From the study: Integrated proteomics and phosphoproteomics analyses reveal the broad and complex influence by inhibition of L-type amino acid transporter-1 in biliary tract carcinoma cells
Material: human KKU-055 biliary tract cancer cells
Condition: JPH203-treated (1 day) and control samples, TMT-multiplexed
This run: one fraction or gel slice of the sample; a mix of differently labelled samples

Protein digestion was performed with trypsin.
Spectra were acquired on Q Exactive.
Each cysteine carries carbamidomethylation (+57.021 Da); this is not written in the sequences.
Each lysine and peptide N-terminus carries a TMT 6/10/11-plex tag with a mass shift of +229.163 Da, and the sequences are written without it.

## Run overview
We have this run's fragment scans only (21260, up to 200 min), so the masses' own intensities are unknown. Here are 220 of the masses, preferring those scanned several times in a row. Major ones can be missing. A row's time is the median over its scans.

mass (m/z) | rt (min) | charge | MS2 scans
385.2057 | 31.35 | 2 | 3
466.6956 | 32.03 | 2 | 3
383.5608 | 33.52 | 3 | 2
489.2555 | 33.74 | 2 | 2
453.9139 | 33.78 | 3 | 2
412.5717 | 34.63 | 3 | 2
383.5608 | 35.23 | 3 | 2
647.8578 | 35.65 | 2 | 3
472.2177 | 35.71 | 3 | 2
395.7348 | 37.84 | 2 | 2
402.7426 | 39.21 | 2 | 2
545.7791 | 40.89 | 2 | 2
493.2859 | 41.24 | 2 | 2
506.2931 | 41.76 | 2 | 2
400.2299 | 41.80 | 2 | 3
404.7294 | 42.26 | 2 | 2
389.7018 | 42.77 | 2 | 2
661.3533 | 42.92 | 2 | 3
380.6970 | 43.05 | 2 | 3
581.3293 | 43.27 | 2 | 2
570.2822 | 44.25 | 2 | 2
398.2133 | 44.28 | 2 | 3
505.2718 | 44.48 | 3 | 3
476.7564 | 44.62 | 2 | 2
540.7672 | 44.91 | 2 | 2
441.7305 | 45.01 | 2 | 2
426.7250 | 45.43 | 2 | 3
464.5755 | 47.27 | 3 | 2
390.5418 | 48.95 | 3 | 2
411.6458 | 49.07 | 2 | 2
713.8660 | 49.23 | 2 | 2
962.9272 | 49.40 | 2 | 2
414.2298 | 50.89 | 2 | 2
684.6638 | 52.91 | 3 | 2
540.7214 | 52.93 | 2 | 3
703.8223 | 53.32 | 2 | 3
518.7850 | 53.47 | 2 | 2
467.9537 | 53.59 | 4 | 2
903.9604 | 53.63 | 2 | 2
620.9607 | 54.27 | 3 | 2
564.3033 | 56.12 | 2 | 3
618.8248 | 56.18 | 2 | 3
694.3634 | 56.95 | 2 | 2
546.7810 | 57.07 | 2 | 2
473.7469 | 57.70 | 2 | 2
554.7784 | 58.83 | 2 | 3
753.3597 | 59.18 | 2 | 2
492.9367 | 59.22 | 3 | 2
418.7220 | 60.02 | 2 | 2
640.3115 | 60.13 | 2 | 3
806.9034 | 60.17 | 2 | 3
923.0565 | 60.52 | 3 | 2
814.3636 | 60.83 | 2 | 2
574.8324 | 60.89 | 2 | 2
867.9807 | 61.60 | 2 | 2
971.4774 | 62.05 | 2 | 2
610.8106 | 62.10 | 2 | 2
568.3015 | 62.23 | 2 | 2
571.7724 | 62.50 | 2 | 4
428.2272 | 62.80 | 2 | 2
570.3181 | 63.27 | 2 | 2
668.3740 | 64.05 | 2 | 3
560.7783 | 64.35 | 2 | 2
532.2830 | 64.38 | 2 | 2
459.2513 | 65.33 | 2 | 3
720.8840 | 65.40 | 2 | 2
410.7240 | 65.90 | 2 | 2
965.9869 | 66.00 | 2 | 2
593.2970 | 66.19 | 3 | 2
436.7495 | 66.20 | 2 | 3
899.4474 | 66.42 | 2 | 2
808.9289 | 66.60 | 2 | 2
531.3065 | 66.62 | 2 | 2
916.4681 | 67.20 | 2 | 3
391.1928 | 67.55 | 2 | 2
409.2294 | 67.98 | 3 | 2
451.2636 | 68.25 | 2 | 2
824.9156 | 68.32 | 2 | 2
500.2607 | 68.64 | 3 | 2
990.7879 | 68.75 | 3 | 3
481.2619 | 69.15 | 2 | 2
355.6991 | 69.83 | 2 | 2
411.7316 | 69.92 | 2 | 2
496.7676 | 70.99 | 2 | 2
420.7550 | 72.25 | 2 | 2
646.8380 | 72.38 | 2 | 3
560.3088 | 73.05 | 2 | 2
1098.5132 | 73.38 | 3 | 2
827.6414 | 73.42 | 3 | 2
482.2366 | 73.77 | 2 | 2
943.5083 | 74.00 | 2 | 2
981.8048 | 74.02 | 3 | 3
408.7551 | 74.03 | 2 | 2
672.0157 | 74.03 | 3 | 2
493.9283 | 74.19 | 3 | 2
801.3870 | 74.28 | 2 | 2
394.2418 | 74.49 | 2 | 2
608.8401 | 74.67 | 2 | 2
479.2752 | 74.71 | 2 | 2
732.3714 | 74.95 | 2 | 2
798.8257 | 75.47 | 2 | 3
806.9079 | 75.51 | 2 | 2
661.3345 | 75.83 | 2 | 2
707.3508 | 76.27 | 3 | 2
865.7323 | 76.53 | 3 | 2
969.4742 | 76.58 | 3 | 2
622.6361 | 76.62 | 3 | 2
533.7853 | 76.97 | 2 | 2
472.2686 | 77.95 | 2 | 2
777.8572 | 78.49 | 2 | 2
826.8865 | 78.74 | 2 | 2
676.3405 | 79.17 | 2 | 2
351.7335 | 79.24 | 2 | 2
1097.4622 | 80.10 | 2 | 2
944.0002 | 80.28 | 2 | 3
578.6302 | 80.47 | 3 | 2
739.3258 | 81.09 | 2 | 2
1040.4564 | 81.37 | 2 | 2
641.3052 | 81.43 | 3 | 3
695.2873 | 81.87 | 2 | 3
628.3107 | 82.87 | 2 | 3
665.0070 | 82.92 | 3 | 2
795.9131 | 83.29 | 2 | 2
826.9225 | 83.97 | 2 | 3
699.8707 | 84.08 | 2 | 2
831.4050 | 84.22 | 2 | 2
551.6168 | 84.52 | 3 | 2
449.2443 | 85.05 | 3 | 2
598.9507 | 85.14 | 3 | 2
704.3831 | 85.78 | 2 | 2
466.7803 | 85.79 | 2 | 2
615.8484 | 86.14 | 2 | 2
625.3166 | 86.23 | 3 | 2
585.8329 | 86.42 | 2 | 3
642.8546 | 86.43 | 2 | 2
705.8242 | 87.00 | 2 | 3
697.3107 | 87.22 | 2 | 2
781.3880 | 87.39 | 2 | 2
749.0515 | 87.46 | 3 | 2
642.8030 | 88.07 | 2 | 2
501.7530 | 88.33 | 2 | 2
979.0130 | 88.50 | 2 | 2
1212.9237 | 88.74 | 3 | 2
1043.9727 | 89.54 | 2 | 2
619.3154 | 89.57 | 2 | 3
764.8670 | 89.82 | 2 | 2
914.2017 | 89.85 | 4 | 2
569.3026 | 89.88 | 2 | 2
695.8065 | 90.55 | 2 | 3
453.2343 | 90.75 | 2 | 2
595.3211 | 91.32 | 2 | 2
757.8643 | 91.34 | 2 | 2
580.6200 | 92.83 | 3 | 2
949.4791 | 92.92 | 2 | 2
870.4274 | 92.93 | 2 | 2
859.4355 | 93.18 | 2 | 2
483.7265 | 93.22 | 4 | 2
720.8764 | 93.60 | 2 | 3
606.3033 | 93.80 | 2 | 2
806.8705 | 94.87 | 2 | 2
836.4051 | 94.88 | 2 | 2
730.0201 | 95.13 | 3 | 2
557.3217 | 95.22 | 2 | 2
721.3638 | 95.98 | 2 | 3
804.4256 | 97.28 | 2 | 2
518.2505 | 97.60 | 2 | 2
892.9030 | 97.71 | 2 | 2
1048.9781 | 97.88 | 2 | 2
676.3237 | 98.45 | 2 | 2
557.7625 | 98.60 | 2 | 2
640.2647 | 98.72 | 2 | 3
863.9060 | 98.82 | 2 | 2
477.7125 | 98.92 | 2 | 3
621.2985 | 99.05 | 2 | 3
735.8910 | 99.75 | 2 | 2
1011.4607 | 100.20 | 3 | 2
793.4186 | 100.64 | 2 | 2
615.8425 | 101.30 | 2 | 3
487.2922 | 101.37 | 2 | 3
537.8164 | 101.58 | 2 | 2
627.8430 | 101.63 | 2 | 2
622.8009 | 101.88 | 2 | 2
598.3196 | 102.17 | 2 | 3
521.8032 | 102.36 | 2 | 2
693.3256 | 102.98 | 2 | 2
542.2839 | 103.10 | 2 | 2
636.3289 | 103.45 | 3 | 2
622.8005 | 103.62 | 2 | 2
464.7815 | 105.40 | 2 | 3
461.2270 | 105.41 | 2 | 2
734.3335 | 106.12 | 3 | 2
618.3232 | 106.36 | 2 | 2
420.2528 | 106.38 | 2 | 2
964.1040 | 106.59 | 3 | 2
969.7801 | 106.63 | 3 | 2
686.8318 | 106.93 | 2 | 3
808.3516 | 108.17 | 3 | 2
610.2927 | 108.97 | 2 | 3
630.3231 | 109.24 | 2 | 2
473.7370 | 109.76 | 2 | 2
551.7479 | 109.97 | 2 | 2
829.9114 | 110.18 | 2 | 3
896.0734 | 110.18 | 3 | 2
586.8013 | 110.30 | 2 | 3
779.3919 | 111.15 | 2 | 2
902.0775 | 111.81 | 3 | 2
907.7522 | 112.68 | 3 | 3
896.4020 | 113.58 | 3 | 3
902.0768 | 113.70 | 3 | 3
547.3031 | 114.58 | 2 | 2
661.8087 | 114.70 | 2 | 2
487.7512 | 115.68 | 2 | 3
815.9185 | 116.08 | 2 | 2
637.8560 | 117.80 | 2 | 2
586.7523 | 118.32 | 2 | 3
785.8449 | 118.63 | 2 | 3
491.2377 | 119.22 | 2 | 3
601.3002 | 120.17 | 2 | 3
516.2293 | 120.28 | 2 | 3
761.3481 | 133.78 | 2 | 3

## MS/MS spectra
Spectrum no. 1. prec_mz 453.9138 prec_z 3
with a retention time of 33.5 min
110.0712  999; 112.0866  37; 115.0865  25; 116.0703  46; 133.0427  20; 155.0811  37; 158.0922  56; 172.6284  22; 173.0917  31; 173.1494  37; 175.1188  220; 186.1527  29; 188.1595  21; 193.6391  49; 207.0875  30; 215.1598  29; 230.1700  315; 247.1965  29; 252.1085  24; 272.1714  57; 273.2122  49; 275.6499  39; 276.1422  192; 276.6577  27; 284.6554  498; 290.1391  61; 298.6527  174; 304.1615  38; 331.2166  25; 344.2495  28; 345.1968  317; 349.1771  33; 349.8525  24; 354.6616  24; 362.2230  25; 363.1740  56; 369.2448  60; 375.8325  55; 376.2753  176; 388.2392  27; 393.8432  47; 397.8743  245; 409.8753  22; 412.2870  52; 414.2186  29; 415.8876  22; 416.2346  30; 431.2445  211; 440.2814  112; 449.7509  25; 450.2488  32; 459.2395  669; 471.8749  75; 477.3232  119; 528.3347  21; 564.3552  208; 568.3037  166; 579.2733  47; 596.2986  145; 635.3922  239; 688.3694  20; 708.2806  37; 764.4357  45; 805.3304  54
Assignment: DNHEASTK 99%
Source protein: PC4 and SFRS1-interacting protein (PSIP1, O75475)
Ions assigned: 376.2753 y1; 477.3232 y2; 564.3552 y3; 635.3922 y4; 764.4357 y5; 345.1968 b1; 459.2395 b2; 596.2986 b3; 298.6527 b3++; 363.1740 b4++; 579.2733 b3-NH3; 290.1391 b3-NH3++; 354.6616 b4-NH3++; 431.2445 a2; 568.3037 a3; 252.1085 int(NH); 110.0712 imm(H); 230.1700 cleaved tag

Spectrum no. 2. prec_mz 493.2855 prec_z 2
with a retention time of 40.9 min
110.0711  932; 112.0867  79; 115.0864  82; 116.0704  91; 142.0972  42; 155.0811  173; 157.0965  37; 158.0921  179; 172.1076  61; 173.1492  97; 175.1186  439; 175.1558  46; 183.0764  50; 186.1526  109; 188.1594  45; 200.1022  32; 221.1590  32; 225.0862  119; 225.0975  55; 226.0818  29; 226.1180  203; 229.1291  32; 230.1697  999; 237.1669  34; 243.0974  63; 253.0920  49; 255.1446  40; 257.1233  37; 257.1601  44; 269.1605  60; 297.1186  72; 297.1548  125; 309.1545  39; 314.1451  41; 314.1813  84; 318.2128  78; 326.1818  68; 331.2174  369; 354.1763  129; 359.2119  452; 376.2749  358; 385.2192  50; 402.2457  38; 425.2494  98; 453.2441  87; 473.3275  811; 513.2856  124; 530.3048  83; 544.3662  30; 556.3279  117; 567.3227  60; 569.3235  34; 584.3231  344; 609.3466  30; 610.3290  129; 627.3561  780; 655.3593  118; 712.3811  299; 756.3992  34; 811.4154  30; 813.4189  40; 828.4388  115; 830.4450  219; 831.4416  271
Assignment: EPGAAGVR 99%
Source protein: Nucleolar complex protein 4 homolog (NOC4L, Q9BVI4)
Ions assigned: 175.1186 y1; 402.2457 y4; 530.3048 y6; 627.3561 y7; 314.1813 y7++; 359.2119 b1; 513.2856 b3; 584.3231 b4; 655.3593 b5; 712.3811 b6; 158.0921 y1-NH3; 257.1601 y2-NH3; 385.2192 y4-NH3; 610.3290 y7-NH3; 331.2174 a1; 556.3279 a4; 200.1022 int(GAA); 226.1180 int(PGA); 257.1233 int(GAAG); 297.1548 int(PGAA); 354.1763 int(PGAAG); 453.2441 int(PGAAGV); 112.0867 imm(R-NH3); 230.1697 cleaved tag

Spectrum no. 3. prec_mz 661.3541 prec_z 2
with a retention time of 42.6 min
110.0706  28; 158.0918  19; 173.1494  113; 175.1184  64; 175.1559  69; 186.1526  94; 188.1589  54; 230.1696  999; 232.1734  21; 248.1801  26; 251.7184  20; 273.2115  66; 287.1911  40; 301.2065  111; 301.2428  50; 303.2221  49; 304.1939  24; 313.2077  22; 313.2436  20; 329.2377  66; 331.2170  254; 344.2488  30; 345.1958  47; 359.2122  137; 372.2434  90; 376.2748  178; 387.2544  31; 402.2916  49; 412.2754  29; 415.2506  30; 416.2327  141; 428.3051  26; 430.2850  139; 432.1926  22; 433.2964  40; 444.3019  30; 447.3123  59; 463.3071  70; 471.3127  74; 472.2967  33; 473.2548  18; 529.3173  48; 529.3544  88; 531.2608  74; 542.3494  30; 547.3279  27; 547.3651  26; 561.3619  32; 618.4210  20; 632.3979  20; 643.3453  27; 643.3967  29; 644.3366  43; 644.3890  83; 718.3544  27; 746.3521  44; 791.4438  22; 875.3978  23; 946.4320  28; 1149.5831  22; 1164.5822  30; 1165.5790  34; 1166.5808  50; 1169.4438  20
Assignment: ADDSQEAK 99%
Source protein: C-Jun-amino-terminal kinase-interacting protein 1 (MAPK8IP1, Q9UQF2)
Ions assigned: 376.2748 y1; 447.3123 y2; 791.4438 y5; 301.2065 b1; 416.2327 b2; 531.2608 b3; 746.3521 b5; 875.3978 b6; 946.4320 b7; 430.2850 y2-NH3; 273.2115 a1; 718.3544 a5; 230.1696 cleaved tag

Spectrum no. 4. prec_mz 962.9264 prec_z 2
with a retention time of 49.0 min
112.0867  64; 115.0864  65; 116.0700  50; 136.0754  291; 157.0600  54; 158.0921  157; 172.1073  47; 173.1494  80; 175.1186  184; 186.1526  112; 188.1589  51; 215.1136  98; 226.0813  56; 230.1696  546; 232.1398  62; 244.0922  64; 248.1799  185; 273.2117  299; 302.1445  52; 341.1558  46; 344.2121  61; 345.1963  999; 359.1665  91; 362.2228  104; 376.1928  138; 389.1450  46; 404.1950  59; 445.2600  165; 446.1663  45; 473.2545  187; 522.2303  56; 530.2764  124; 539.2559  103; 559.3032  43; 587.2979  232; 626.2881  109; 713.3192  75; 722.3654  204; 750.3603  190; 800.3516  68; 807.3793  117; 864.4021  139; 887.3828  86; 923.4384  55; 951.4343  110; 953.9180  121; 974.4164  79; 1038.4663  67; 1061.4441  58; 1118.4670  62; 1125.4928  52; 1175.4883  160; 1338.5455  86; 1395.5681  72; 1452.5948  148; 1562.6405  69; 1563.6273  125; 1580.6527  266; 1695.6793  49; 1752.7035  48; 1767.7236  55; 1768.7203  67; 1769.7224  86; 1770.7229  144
Assignment: N(deam)QGGYGGSSSSSSYGSGR 99%
Source protein: Heterogeneous nuclear ribonucleoprotein A1 (HNRNPA1, P09651) (or a close relative)
Ions assigned: 175.1186 y1; 232.1398 y2; 376.1928 y4; 539.2559 y5; 626.2881 y6; 713.3192 y7; 800.3516 y8; 887.3828 y9; 974.4164 y10; 1061.4441 y11; 1118.4670 y12; 1175.4883 y13; 1338.5455 y14; 1395.5681 y15; 1452.5948 y16; 1580.6527 y17; 345.1963 b1; 473.2545 b2; 530.2764 b3; 587.2979 b4; 750.3603 b5; 807.3793 b6; 864.4021 b7; 951.4343 b8; 1038.4663 b9; 1125.4928 b10; 158.0921 y1-NH3; 215.1136 y2-NH3; 302.1445 y3-NH3; 359.1665 y4-NH3; 522.2303 y5-NH3; 1562.6405 y17-H2O; 1563.6273 y17-NH3; 445.2600 a2; 559.3032 a4; 722.3654 a5; 923.4384 a8; 953.9180 prec-H2O++; 112.0867 imm(R-NH3); 136.0754 imm(Y); 230.1696 cleaved tag

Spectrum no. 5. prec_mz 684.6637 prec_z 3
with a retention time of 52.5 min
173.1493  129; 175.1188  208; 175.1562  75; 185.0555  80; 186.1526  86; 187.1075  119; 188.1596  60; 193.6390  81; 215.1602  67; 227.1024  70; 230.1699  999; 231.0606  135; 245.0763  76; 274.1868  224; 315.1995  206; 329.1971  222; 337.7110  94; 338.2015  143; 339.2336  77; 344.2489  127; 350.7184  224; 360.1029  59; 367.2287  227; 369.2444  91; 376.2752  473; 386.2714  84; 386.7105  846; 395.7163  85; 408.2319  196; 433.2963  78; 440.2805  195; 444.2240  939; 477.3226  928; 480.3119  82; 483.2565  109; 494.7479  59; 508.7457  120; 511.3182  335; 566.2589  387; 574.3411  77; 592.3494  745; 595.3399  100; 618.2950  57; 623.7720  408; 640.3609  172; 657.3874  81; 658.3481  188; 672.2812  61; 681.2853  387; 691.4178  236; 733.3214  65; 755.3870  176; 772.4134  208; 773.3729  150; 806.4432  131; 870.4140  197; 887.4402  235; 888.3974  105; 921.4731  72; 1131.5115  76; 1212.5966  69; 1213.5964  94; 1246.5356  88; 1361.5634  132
Assignment: RAAEDDEDDDVDTK 99%
Source protein: Prothymosin alpha (PTMA, P06454)
Ions assigned: 376.2752 y1; 477.3226 y2; 592.3494 y3; 691.4178 y4; 806.4432 y5; 921.4731 y6; 386.2714 b1; 193.6390 b1++; 657.3874 b4; 329.1971 b4++; 772.4134 b5; 386.7105 b5++; 887.4402 b6; 444.2240 b6++; 508.7457 b7++; 1131.5115 b8; 566.2589 b8++; 1246.5356 b9; 623.7720 b9++; 1361.5634 b10; 681.2853 b10++; 574.3411 y3-H2O; 440.2805 b2-NH3; 511.3182 b3-NH3; 640.3609 b4-NH3; 755.3870 b5-NH3; 870.4140 b6-NH3; 672.2812 b10-H2O++; 231.0606 int(DD); 245.0763 int(ED); 360.1029 int(EDD); 230.1699 cleaved tag

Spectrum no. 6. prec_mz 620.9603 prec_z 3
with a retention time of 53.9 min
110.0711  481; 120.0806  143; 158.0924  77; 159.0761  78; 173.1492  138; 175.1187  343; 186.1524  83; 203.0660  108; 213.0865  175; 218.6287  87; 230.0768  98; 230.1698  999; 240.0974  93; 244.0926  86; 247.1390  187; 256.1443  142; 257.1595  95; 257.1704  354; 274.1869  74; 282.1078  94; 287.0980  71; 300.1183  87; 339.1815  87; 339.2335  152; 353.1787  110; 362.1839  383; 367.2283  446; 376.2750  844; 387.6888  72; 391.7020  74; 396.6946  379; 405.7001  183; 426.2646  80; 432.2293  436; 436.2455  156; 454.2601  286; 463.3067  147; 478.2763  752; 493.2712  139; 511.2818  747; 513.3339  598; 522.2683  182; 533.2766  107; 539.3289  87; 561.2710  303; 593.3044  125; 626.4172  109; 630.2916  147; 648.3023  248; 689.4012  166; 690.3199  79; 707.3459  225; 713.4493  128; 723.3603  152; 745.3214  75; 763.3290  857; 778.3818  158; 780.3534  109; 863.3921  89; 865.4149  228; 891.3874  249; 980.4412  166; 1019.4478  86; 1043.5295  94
Assignment: HSGPN(deam)SADSANDGFVR 98%
Source protein: Heterogeneous nuclear ribonucleoprotein F (HNRNPF, P52597)
Ions assigned: 175.1187 y1; 274.1869 y2; 478.2763 y4; 593.3044 y5; 707.3459 y6; 778.3818 y7; 865.4149 y8; 980.4412 y9; 367.2283 b1; 454.2601 b2; 511.2818 b3; 256.1443 b3++; 723.3603 b5; 362.1839 b5++; 405.7001 b6++; 158.0924 y1-NH3; 257.1595 y2-NH3; 690.3199 y6-NH3; 436.2455 b2-H2O; 218.6287 b2-H2O++; 493.2712 b3-H2O; 247.1390 b3-H2O++; 353.1787 b5-H2O++; 396.6946 b6-H2O++; 339.2335 a1; 426.2646 a2; 159.0761 int(SA); 203.0660 int(N(deam)S); 213.0865 int(PN(deam)); 230.0768 int(ND); 282.1078 int(PN(deam)S-H2O); 287.0980 int(NDG); 300.1183 int(PN(deam)S); 110.0711 imm(H); 120.0806 imm(F); 230.1698 cleaved tag

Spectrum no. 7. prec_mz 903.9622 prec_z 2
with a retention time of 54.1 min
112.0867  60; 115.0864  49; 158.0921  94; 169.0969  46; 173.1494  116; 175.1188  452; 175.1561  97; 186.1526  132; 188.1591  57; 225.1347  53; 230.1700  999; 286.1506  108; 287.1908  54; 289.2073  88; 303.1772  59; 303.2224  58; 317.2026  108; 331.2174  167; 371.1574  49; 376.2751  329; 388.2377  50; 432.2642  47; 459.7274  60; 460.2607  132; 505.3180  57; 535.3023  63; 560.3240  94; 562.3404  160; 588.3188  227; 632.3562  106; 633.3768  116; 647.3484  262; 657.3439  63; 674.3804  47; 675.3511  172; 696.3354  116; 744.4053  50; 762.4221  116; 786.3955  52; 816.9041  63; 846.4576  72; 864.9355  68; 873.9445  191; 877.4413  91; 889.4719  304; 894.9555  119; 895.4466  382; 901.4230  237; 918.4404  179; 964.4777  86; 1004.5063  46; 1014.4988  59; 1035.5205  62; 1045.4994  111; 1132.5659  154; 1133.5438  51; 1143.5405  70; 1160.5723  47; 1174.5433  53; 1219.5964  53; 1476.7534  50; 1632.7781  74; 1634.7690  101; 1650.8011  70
Assignment: SSGGREDLESSGLQR 99%
Source protein: Jupiter microtubule associated homolog 1 (JPT1, Q9UK76)
Ions assigned: 175.1188 y1; 303.1772 y2; 647.3484 y6; 889.4719 y8; 1004.5063 y9; 1133.5438 y10; 317.2026 b1; 674.3804 b5; 918.4404 b7; 459.7274 b7++; 1160.5723 b9; 696.3354 b12++; 816.9041 b14++; 158.0921 y1-NH3; 286.1506 y2-NH3; 657.3439 b5-NH3; 786.3955 b6-NH3; 901.4230 b7-NH3; 1014.4988 b8-NH3; 1143.5405 b9-NH3; 289.2073 a1; 894.9555 prec-H2O++; 895.4466 prec-NH3++; 112.0867 imm(R-NH3); 230.1700 cleaved tag

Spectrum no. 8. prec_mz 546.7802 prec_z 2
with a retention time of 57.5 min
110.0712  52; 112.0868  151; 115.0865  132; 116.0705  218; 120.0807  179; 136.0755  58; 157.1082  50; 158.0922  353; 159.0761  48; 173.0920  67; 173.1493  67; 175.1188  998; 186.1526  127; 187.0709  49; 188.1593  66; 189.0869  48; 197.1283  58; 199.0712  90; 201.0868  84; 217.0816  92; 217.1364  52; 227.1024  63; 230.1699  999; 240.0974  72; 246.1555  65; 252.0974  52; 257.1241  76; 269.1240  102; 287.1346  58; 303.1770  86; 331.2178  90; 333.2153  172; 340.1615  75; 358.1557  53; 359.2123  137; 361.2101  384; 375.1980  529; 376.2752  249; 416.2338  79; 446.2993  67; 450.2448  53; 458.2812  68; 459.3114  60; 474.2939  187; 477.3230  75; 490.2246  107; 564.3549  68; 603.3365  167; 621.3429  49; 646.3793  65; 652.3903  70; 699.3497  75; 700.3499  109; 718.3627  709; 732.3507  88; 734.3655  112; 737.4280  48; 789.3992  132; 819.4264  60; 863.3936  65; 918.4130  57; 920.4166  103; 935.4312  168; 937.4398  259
Assignment: MIEDAER 99%
Source protein: Cystathionine beta-synthase (CBS, P35520)
Ions assigned: 175.1188 y1; 375.1980 y3; 490.2246 y4; 732.3507 y6; 361.2101 b1; 474.2939 b2; 603.3365 b3; 718.3627 b4; 789.3992 b5; 157.1082 y1-H2O; 158.0922 y1-NH3; 287.1346 y2-NH3; 700.3499 b4-H2O; 333.2153 a1; 446.2993 a2; 159.0761 int(DA-CO); 173.0920 int(AE-CO); 187.0709 int(DA); 201.0868 int(AE); 112.0868 imm(R-NH3); 230.1699 cleaved tag

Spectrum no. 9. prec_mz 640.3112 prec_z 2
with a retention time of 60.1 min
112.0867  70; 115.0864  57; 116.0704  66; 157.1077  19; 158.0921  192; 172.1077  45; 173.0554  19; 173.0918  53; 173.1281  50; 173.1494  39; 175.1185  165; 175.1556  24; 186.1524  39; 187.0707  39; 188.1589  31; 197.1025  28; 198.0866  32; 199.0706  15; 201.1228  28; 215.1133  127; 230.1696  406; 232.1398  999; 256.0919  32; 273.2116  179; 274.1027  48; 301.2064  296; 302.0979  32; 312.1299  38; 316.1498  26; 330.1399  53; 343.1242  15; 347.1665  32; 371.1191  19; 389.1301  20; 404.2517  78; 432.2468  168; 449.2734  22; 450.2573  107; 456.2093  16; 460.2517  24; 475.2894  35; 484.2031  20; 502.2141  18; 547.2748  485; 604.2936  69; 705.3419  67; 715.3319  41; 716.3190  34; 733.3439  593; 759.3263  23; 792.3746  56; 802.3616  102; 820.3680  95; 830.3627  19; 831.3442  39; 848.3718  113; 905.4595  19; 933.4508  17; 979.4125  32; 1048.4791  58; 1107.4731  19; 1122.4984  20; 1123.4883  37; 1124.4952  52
Assignment: AMN(deam)GESLDGR 99%
Source protein: RNA-binding protein 3 (RBM3, P98179)
Ions assigned: 175.1185 y1; 232.1398 y2; 347.1665 y3; 460.2517 y4; 848.3718 y8; 979.4125 y9; 301.2064 b1; 432.2468 b2; 547.2748 b3; 604.2936 b4; 733.3439 b5; 820.3680 b6; 933.4508 b7; 1048.4791 b8; 157.1077 y1-H2O; 158.0921 y1-NH3; 215.1133 y2-NH3; 330.1399 y3-NH3; 830.3627 y8-H2O; 831.3442 y8-NH3; 715.3319 b5-H2O; 802.3616 b6-H2O; 273.2116 a1; 404.2517 a2; 705.3419 a5; 792.3746 a6; 905.4595 a7; 173.0554 int(N(deam)G); 173.1281 int(SL-CO); 187.0707 int(GE); 201.1228 int(SL); 256.0919 int(GES-H2O); 274.1027 int(GES); 302.0979 int(N(deam)GE); 316.1498 int(SLD); 389.1301 int(N(deam)GES); 112.0867 imm(R-NH3); 230.1696 cleaved tag

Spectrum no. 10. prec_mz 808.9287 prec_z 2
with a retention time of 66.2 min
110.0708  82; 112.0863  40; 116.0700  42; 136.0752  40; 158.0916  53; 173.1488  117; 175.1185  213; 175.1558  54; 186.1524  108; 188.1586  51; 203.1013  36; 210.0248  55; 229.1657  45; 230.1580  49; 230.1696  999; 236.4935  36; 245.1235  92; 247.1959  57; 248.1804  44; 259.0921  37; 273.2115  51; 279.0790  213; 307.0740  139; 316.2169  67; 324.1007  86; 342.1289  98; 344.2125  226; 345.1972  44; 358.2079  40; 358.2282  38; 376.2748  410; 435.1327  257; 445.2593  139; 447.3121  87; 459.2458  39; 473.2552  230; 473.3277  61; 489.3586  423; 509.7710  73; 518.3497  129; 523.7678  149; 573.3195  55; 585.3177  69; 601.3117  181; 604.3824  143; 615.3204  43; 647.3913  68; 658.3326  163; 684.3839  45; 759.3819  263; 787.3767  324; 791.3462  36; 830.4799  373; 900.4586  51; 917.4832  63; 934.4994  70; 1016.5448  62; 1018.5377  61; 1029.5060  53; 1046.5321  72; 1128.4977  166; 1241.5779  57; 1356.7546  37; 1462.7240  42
Assignment: NEQGEPEDLK 99%
Source protein: E3 ubiquitin-protein ligase RNF213 (RNF213, Q63HN8)
Ions assigned: 376.2748 y1; 489.3586 y2; 604.3824 y3; 830.4799 y5; 1016.5448 y7; 344.2125 b1; 473.2552 b2; 601.3117 b3; 658.3326 b4; 787.3767 b5; 1128.4977 b8; 1241.5779 b9; 316.2169 a1; 445.2593 a2; 573.3195 a3; 759.3819 a5; 342.1289 int(PED); 230.1696 cleaved tag

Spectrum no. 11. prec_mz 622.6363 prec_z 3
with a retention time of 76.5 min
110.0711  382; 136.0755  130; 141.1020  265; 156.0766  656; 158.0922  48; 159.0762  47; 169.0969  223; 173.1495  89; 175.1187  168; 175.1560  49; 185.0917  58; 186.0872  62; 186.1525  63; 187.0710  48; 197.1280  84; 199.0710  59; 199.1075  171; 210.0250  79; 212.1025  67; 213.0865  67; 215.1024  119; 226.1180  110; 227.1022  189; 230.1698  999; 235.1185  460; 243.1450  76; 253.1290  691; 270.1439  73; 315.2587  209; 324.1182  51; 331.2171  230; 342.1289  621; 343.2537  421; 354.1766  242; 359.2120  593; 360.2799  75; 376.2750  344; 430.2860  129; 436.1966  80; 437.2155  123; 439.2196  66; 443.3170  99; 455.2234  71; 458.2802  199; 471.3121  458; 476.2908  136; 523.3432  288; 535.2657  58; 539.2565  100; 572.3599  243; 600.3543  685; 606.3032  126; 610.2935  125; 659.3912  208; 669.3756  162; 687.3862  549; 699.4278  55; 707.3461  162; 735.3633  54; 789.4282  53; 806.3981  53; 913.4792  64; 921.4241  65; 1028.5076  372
Assignment: LQESPEDMPAGQTPH 99%
Source protein: DNA replication licensing factor MCM4 (MCM4, P33991)
Ions assigned: 156.0766 y1; 253.1290 y2; 354.1766 y3; 539.2565 y5; 610.2935 y6; 707.3461 y7; 343.2537 b1; 471.3121 b2; 600.3543 b3; 687.3862 b4; 913.4792 b6; 1028.5076 b7; 235.1185 y2-H2O; 669.3756 b4-H2O; 315.2587 a1; 443.3170 a2; 572.3599 a3; 659.3912 a4; 141.1020 int(PA-CO); 158.0922 int(GQ-CO); 169.0969 int(PA); 185.0917 int(SP); 186.0872 int(GQ); 199.1075 int(TP); 226.1180 int(PAG); 227.1022 int(PE); 324.1182 int(PED-H2O); 342.1289 int(PED); 455.2234 int(PAGQT); 110.0711 imm(H); 230.1698 cleaved tag

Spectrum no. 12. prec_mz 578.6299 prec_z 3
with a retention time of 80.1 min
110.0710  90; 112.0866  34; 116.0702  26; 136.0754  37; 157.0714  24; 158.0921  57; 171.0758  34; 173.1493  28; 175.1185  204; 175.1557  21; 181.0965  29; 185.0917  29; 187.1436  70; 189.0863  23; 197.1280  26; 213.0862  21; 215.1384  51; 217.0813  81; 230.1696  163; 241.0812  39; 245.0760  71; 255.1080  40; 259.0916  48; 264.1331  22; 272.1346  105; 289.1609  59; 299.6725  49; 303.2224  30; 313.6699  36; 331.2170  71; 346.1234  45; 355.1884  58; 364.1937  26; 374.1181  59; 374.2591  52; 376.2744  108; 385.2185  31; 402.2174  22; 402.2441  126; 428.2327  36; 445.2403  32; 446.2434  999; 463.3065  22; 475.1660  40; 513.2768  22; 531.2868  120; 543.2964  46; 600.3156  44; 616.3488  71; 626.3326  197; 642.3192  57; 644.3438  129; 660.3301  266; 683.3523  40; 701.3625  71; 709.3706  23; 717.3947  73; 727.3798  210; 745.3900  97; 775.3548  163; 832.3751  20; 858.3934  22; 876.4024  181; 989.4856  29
Assignment: TDPTTLTDEEINR 99%
Source protein: C-1-tetrahydrofolate synthase, cytoplasmic (MTHFD1, P11586)
Ions assigned: 175.1185 y1; 289.1609 y2; 402.2441 y3; 531.2868 y4; 660.3301 y5; 775.3548 y6; 876.4024 y7; 989.4856 y8; 331.2170 b1; 446.2434 b2; 543.2964 b3; 644.3438 b4; 745.3900 b5; 158.0921 y1-NH3; 272.1346 y2-NH3; 385.2185 y3-NH3; 513.2768 y4-H2O; 642.3192 y5-H2O; 858.3934 y7-H2O; 428.2327 b2-H2O; 626.3326 b4-H2O; 727.3798 b5-H2O; 303.2224 a1; 616.3488 a4; 717.3947 a5; 185.0917 int(DP-CO); 187.1436 int(TL-CO); 189.0863 int(TD-CO); 197.1280 int(TL-H2O); 213.0862 int(DP); 215.1384 int(TL); 217.0813 int(TD); 241.0812 int(EE-H2O); 245.0760 int(DE); 259.0916 int(EE); 346.1234 int(TDE); 374.1181 int(DEE); 475.1660 int(TDEE); 112.0866 imm(R-NH3); 230.1696 cleaved tag

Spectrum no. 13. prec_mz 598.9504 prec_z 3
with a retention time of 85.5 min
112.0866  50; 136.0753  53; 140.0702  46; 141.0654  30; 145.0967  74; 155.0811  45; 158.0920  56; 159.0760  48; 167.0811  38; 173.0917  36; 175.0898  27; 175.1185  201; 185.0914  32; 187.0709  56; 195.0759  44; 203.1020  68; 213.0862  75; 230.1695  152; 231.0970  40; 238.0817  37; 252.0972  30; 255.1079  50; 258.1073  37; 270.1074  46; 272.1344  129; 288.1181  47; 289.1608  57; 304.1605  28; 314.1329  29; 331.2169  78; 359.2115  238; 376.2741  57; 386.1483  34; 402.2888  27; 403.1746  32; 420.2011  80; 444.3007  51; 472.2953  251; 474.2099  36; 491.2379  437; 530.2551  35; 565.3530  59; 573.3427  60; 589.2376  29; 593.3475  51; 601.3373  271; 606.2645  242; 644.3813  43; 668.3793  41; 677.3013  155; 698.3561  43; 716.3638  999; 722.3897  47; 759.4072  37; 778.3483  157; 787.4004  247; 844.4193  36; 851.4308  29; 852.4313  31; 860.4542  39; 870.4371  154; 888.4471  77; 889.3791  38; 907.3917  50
Assignment: ELEDATETADAMNR 99%
Source protein: Myosin-9 (MYH9, P35579)
Ions assigned: 175.1185 y1; 289.1608 y2; 420.2011 y3; 491.2379 y4; 606.2645 y5; 677.3013 y6; 778.3483 y7; 907.3917 y8; 359.2115 b1; 472.2953 b2; 601.3373 b3; 716.3638 b4; 787.4004 b5; 888.4471 b6; 158.0920 y1-NH3; 272.1344 y2-NH3; 403.1746 y3-NH3; 474.2099 y4-NH3; 589.2376 y5-NH3; 889.3791 y8-H2O; 698.3561 b4-H2O; 870.4371 b6-H2O; 331.2169 a1; 444.3007 a2; 573.3427 a3; 759.4072 a5; 860.4542 a6; 145.0967 int(AT-CO); 155.0811 int(AT-H2O); 159.0760 int(DA-CO); 173.0917 int(AT); 187.0709 int(DA); 203.1020 int(TE-CO); 213.0862 int(TE-H2O); 231.0970 int(TE); 258.1073 int(ADA); 270.1074 int(DAT-H2O); 288.1181 int(DAT); 112.0866 imm(R-NH3); 230.1695 cleaved tag

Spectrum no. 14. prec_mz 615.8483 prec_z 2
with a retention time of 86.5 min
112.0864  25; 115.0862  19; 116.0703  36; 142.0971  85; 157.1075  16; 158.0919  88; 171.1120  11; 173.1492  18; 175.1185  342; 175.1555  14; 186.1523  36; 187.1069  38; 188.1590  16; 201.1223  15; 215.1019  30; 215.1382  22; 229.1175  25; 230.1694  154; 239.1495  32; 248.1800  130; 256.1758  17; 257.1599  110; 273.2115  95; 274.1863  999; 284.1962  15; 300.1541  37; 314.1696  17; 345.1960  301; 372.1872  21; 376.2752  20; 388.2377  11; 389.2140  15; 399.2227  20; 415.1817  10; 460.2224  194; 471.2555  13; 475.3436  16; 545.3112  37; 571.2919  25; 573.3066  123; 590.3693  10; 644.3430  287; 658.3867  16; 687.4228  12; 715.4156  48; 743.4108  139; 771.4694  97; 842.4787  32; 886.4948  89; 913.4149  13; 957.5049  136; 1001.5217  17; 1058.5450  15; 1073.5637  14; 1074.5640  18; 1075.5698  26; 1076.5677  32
Assignment: N(deam)DLAVVDVR 99%
Source protein: Nucleolin (NCL, P19338)
Ions assigned: 175.1185 y1; 274.1863 y2; 389.2140 y3; 658.3867 y6; 771.4694 y7; 886.4948 y8; 345.1960 b1; 460.2224 b2; 573.3066 b3; 644.3430 b4; 743.4108 b5; 842.4787 b6; 957.5049 b7; 157.1075 y1-H2O; 158.0919 y1-NH3; 256.1758 y2-H2O; 257.1599 y2-NH3; 372.1872 y3-NH3; 471.2555 y4-NH3; 545.3112 a3; 715.4156 a5; 171.1120 int(AV); 187.1069 int(VD-CO); 201.1223 int(DL-CO); 215.1019 int(VD); 229.1175 int(DL); 284.1962 int(LAV); 300.1541 int(DLA); 314.1696 int(VVD); 399.2227 int(DLAV); 112.0864 imm(R-NH3); 230.1694 cleaved tag

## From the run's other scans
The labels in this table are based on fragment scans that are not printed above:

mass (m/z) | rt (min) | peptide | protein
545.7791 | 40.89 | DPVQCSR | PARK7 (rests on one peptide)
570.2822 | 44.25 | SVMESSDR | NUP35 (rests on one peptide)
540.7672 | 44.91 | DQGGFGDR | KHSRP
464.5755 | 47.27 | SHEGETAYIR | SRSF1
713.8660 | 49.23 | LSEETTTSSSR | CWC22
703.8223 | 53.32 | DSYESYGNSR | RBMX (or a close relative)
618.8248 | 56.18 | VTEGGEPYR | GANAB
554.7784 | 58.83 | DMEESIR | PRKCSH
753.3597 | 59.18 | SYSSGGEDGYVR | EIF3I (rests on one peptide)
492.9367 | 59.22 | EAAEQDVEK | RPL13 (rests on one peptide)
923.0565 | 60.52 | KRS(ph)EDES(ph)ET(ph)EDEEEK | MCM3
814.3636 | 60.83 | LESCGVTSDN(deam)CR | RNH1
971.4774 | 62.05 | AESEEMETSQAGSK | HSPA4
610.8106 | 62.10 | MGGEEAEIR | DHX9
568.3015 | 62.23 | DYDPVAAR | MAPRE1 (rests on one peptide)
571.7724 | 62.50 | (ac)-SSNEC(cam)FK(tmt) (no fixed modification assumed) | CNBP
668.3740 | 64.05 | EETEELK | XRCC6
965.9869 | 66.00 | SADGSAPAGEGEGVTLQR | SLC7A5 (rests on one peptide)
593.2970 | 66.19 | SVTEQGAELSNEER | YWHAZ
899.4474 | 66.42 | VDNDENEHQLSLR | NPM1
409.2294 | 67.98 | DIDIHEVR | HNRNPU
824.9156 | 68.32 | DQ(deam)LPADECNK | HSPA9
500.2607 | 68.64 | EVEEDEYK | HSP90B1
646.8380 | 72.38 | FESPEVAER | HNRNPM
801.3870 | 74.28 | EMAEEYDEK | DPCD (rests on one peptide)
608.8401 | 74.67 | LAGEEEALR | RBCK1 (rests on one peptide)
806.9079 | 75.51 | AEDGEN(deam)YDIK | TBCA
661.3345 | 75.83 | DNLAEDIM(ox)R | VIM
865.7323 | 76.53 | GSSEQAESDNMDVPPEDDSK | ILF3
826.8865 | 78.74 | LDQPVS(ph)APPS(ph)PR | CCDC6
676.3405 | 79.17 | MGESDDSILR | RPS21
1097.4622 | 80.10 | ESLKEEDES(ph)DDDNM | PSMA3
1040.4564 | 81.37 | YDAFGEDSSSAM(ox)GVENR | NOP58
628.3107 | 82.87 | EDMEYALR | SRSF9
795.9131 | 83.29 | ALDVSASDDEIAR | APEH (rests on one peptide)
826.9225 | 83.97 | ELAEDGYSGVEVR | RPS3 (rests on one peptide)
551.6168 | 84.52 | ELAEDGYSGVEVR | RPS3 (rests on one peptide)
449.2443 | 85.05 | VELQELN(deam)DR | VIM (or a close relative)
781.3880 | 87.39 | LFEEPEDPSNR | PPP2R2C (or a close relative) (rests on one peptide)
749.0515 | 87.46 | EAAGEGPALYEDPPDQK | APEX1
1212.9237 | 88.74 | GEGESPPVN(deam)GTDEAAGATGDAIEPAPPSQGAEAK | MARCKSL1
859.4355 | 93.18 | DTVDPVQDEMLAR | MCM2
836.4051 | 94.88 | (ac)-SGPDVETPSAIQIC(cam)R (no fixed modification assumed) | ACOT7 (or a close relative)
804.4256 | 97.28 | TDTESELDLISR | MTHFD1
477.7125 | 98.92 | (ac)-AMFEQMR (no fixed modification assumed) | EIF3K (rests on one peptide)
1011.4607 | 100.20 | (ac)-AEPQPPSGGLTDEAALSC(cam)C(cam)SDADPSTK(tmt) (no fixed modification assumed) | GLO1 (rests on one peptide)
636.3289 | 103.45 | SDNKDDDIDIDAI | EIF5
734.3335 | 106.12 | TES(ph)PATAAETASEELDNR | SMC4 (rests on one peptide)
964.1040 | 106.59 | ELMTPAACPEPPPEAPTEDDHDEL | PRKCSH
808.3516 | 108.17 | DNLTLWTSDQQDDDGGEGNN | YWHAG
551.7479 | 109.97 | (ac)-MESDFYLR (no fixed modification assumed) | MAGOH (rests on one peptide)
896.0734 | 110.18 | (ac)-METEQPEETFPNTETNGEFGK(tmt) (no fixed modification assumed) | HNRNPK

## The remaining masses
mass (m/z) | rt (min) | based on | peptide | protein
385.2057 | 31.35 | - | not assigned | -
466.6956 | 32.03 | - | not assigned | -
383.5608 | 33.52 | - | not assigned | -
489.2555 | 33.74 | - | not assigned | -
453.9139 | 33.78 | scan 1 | DNHEASTK | PSIP1
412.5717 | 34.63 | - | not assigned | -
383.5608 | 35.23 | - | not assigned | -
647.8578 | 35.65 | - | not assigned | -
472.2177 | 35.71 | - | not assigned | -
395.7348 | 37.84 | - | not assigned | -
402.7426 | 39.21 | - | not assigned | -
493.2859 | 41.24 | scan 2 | EPGAAGVR | NOC4L
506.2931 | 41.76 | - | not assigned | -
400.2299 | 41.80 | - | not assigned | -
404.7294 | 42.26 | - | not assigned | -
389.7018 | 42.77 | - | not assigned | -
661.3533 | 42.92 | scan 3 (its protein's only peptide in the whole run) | ADDSQEAK | MAPK8IP1 (rests on one peptide)
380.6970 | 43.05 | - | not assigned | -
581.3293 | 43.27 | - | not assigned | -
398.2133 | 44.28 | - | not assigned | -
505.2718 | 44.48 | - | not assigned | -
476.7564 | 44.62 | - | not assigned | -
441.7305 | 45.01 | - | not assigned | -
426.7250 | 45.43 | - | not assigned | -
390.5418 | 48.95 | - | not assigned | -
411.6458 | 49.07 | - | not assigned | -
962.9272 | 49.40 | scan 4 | N(deam)QGGYGGSSSSSSYGSGR | HNRNPA1 (or a close relative)
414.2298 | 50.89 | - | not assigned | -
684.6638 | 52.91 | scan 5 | RAAEDDEDDDVDTK | PTMA
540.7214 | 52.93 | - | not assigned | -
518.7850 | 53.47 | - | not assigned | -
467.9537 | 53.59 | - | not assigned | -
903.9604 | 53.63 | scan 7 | SSGGREDLESSGLQR | JPT1
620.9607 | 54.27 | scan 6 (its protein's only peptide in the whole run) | HSGPN(deam)SADSANDGFVR | HNRNPF (rests on one peptide)
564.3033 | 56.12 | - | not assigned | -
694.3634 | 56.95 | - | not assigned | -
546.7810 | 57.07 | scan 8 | MIEDAER | CBS
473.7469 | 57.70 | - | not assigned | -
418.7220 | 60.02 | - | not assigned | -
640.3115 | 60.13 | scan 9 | AMN(deam)GESLDGR | RBM3
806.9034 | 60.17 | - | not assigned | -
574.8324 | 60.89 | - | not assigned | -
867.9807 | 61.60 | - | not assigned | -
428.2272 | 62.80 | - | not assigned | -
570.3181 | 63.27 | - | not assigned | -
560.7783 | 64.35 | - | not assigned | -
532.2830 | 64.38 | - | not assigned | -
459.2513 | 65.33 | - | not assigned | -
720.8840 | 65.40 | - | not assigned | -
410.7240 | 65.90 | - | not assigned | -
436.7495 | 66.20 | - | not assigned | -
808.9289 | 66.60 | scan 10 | NEQGEPEDLK | RNF213
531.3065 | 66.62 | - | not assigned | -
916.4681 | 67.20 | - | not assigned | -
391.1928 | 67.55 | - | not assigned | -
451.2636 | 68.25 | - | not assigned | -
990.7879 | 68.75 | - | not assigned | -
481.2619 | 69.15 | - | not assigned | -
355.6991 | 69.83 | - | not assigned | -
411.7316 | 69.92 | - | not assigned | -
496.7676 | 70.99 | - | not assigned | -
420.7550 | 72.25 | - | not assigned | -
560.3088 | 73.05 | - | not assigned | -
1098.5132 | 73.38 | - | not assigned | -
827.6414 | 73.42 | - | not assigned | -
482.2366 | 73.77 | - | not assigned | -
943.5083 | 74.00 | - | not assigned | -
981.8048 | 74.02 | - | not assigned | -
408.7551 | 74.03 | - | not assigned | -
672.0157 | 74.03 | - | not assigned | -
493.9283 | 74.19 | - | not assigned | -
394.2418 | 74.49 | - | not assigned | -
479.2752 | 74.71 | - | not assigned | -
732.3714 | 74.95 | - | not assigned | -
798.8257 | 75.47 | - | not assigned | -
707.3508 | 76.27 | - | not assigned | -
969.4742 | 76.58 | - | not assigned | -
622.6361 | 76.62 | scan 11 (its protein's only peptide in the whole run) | LQESPEDMPAGQTPH | MCM4 (rests on one peptide)
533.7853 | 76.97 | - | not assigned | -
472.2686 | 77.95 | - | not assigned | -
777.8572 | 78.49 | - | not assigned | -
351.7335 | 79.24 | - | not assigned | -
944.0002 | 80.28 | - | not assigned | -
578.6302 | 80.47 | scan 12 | TDPTTLTDEEINR | MTHFD1
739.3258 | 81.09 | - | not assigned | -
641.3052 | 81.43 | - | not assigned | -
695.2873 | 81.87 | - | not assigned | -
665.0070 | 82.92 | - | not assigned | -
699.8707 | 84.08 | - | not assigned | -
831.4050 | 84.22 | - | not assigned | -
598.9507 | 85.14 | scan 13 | ELEDATETADAMNR | MYH9
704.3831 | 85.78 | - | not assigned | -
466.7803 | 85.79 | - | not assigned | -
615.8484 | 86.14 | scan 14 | N(deam)DLAVVDVR | NCL
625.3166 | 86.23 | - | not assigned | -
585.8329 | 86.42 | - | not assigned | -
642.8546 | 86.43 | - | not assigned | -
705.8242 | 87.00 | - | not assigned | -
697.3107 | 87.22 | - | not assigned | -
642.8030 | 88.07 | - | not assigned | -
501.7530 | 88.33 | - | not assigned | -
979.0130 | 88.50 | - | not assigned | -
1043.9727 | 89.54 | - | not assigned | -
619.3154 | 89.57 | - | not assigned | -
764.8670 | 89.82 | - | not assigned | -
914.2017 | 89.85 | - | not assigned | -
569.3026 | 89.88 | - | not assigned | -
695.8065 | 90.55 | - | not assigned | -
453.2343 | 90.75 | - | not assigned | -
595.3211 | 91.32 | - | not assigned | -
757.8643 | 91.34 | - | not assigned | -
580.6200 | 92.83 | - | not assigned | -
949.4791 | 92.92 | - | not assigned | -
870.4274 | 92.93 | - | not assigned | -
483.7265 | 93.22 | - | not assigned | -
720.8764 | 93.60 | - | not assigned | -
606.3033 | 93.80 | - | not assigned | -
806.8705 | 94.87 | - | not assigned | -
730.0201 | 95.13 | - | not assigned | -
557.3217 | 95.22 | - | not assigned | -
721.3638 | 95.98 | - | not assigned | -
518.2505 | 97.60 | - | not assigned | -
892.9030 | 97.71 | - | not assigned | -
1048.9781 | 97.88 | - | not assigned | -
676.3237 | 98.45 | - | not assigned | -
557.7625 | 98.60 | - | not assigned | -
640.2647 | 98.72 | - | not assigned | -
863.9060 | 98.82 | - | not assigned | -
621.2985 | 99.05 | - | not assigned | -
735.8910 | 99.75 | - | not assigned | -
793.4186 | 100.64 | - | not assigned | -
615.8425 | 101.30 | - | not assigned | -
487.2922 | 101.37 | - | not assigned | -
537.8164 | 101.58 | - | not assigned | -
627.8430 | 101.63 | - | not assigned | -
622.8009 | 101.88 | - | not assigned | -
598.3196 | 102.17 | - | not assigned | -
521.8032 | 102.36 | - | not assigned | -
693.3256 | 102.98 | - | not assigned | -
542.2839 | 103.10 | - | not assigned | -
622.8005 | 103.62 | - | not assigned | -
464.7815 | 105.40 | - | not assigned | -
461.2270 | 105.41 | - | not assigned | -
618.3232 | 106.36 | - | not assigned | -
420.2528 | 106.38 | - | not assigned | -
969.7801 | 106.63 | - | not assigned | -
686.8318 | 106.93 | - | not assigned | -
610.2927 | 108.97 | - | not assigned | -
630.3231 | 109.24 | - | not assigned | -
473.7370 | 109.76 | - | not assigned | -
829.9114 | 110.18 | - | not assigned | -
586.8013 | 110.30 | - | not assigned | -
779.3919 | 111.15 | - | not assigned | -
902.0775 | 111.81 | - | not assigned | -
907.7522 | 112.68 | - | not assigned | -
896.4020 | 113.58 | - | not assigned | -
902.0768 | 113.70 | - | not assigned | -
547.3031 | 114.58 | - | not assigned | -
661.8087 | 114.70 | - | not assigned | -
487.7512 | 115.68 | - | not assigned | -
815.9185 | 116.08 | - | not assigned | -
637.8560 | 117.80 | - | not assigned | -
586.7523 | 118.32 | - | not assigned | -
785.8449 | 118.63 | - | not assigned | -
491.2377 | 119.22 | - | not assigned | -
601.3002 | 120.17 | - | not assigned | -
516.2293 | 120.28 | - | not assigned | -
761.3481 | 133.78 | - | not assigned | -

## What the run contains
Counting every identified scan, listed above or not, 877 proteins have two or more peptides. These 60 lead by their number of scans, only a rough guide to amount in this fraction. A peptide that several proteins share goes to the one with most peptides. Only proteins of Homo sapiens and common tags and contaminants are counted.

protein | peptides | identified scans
Nucleolin (NCL, P19338) | 8 | 66
Heat shock protein HSP 90-alpha (HSP90AA1, P07900) | 9 | 60
Actin, cytoplasmic 1 (ACTB, P60709) | 9 | 52
Vimentin (VIM, P08670) | 12 | 47
Prothymosin alpha (PTMA, P06454) | 5 | 44
Keratin, type II cytoskeletal 8 (KRT8, P05787) | 5 | 42
Heat shock protein HSP 90-beta (HSP90AB1, P08238) | 7 | 41
Heterogeneous nuclear ribonucleoprotein K (HNRNPK, P61978) | 9 | 38
Myosin-9 (MYH9, P35579) | 15 | 36
Stress-70 protein, mitochondrial (HSPA9, P38646) | 7 | 33
Heat shock cognate 71 kDa protein (HSPA8, P11142) | 5 | 31
Heat shock 70 kDa protein 4 (HSPA4, P34932) | 9 | 26
Endoplasmin (HSP90B1, P14625) | 8 | 26
Plectin (PLEC, Q15149) | 19 | 25
Eukaryotic translation initiation factor 3 subunit A (EIF3A, Q14152) | 14 | 25
Cofilin-1 (CFL1, P23528) | 2 | 25
DNA-dependent protein kinase catalytic subunit (PRKDC, P78527) | 12 | 24
Keratin, type I cytoskeletal 18 (KRT18, P05783) | 10 | 24
Histone H2AX (H2AX, P16104) | 2 | 24
RNA-binding motif protein, X chromosome (RBMX, P38159) (or a close relative) | 11 | 23
Vinculin (VCL, P18206) | 9 | 22
14-3-3 protein gamma (YWHAG, P61981) | 5 | 22
17S U2 SnRNP complex component HTATSF1 (HTATSF1, O43719) | 12 | 20
Matrin-3 (MATR3, P43243) | 9 | 20
Serine/arginine repetitive matrix protein 2 (SRRM2, Q9UQ35) | 17 | 19
Nucleophosmin (NPM1, P06748) | 3 | 19
Cytoplasmic dynein 1 heavy chain 1 (DYNC1H1, Q14204) | 14 | 18
Cell growth-regulating nucleolar protein (LYAR, Q9NX58) | 9 | 18
Heterogeneous nuclear ribonucleoprotein U (HNRNPU, Q00839) | 5 | 18
Thymosin beta-4 (TMSB4X, P62328) | 2 | 18
E3 ubiquitin-protein ligase HUWE1 (HUWE1, Q7Z6Z7) | 13 | 17
Spectrin beta chain, non-erythrocytic 1 (SPTBN1, Q01082) | 11 | 17
Ubiquitin-like modifier-activating enzyme 1 (UBA1, P22314) | 9 | 17
Elongation factor 2 (EEF2, P13639) | 7 | 17
Heterogeneous nuclear ribonucleoproteins C1/C2 (HNRNPC, P07910) | 5 | 17
Isoform 2 of Tropomyosin alpha-3 chain (TPM3, P06753-2) | 5 | 17
SWI/SNF-related matrix-associated actin-dependent regulator of chromatin subfamily A member 5 (SMARCA5, O60264) | 12 | 16
Spectrin alpha chain, non-erythrocytic 1 (SPTAN1, Q13813) | 11 | 16
Lamin-B1 (LMNB1, P20700) | 9 | 16
Serine/arginine-rich splicing factor 1 (SRSF1, Q07955) | 6 | 16
Proliferation marker protein Ki-67 (MKI67, P46013) | 12 | 15
Prelamin-A/C (LMNA, P02545) | 10 | 15
Protein disulfide-isomerase (P4HB, P07237) | 4 | 15
Heterogeneous nuclear ribonucleoprotein L (HNRNPL, P14866) | 4 | 15
Heterogeneous nuclear ribonucleoproteins A2/B1 (HNRNPA2B1, P22626) | 4 | 15
Nucleosome assembly protein 1-like 4 (NAP1L4, Q99733) | 3 | 15
Bcl-2-associated transcription factor 1 (BCLAF1, Q9NYF8) | 11 | 14
SERPINE1 mRNA-binding protein 1 (SERBP1, Q8NC51) | 8 | 14
Chromodomain-helicase-DNA-binding protein 4 (CHD4, Q14839) | 8 | 14
Transitional endoplasmic reticulum ATPase (VCP, P55072) | 7 | 14
Large ribosomal subunit protein eL31 (RPL31, P62899) | 5 | 14
T-complex protein 1 subunit alpha (TCP1, P17987) | 5 | 14
Serine/arginine-rich splicing factor 2 (SRSF2, Q01130) | 4 | 14
MARCKS-related protein (MARCKSL1, P49006) | 5 | 13
Eukaryotic translation initiation factor 4B (EIF4B, P23588) | 4 | 13
T-complex protein 1 subunit theta (CCT8, P50990) | 3 | 13
Non-histone chromosomal protein HMG-17 (HMGN2, P05204) | 2 | 13
Ribosome-binding protein 1 (RRBP1, Q9P2E9) | 11 | 12
Serine/arginine repetitive matrix protein 1 (SRRM1, Q8IYB3) | 9 | 12
182 kDa tankyrase-1-binding protein (TNKS1BP1, Q9C0C2) | 9 | 12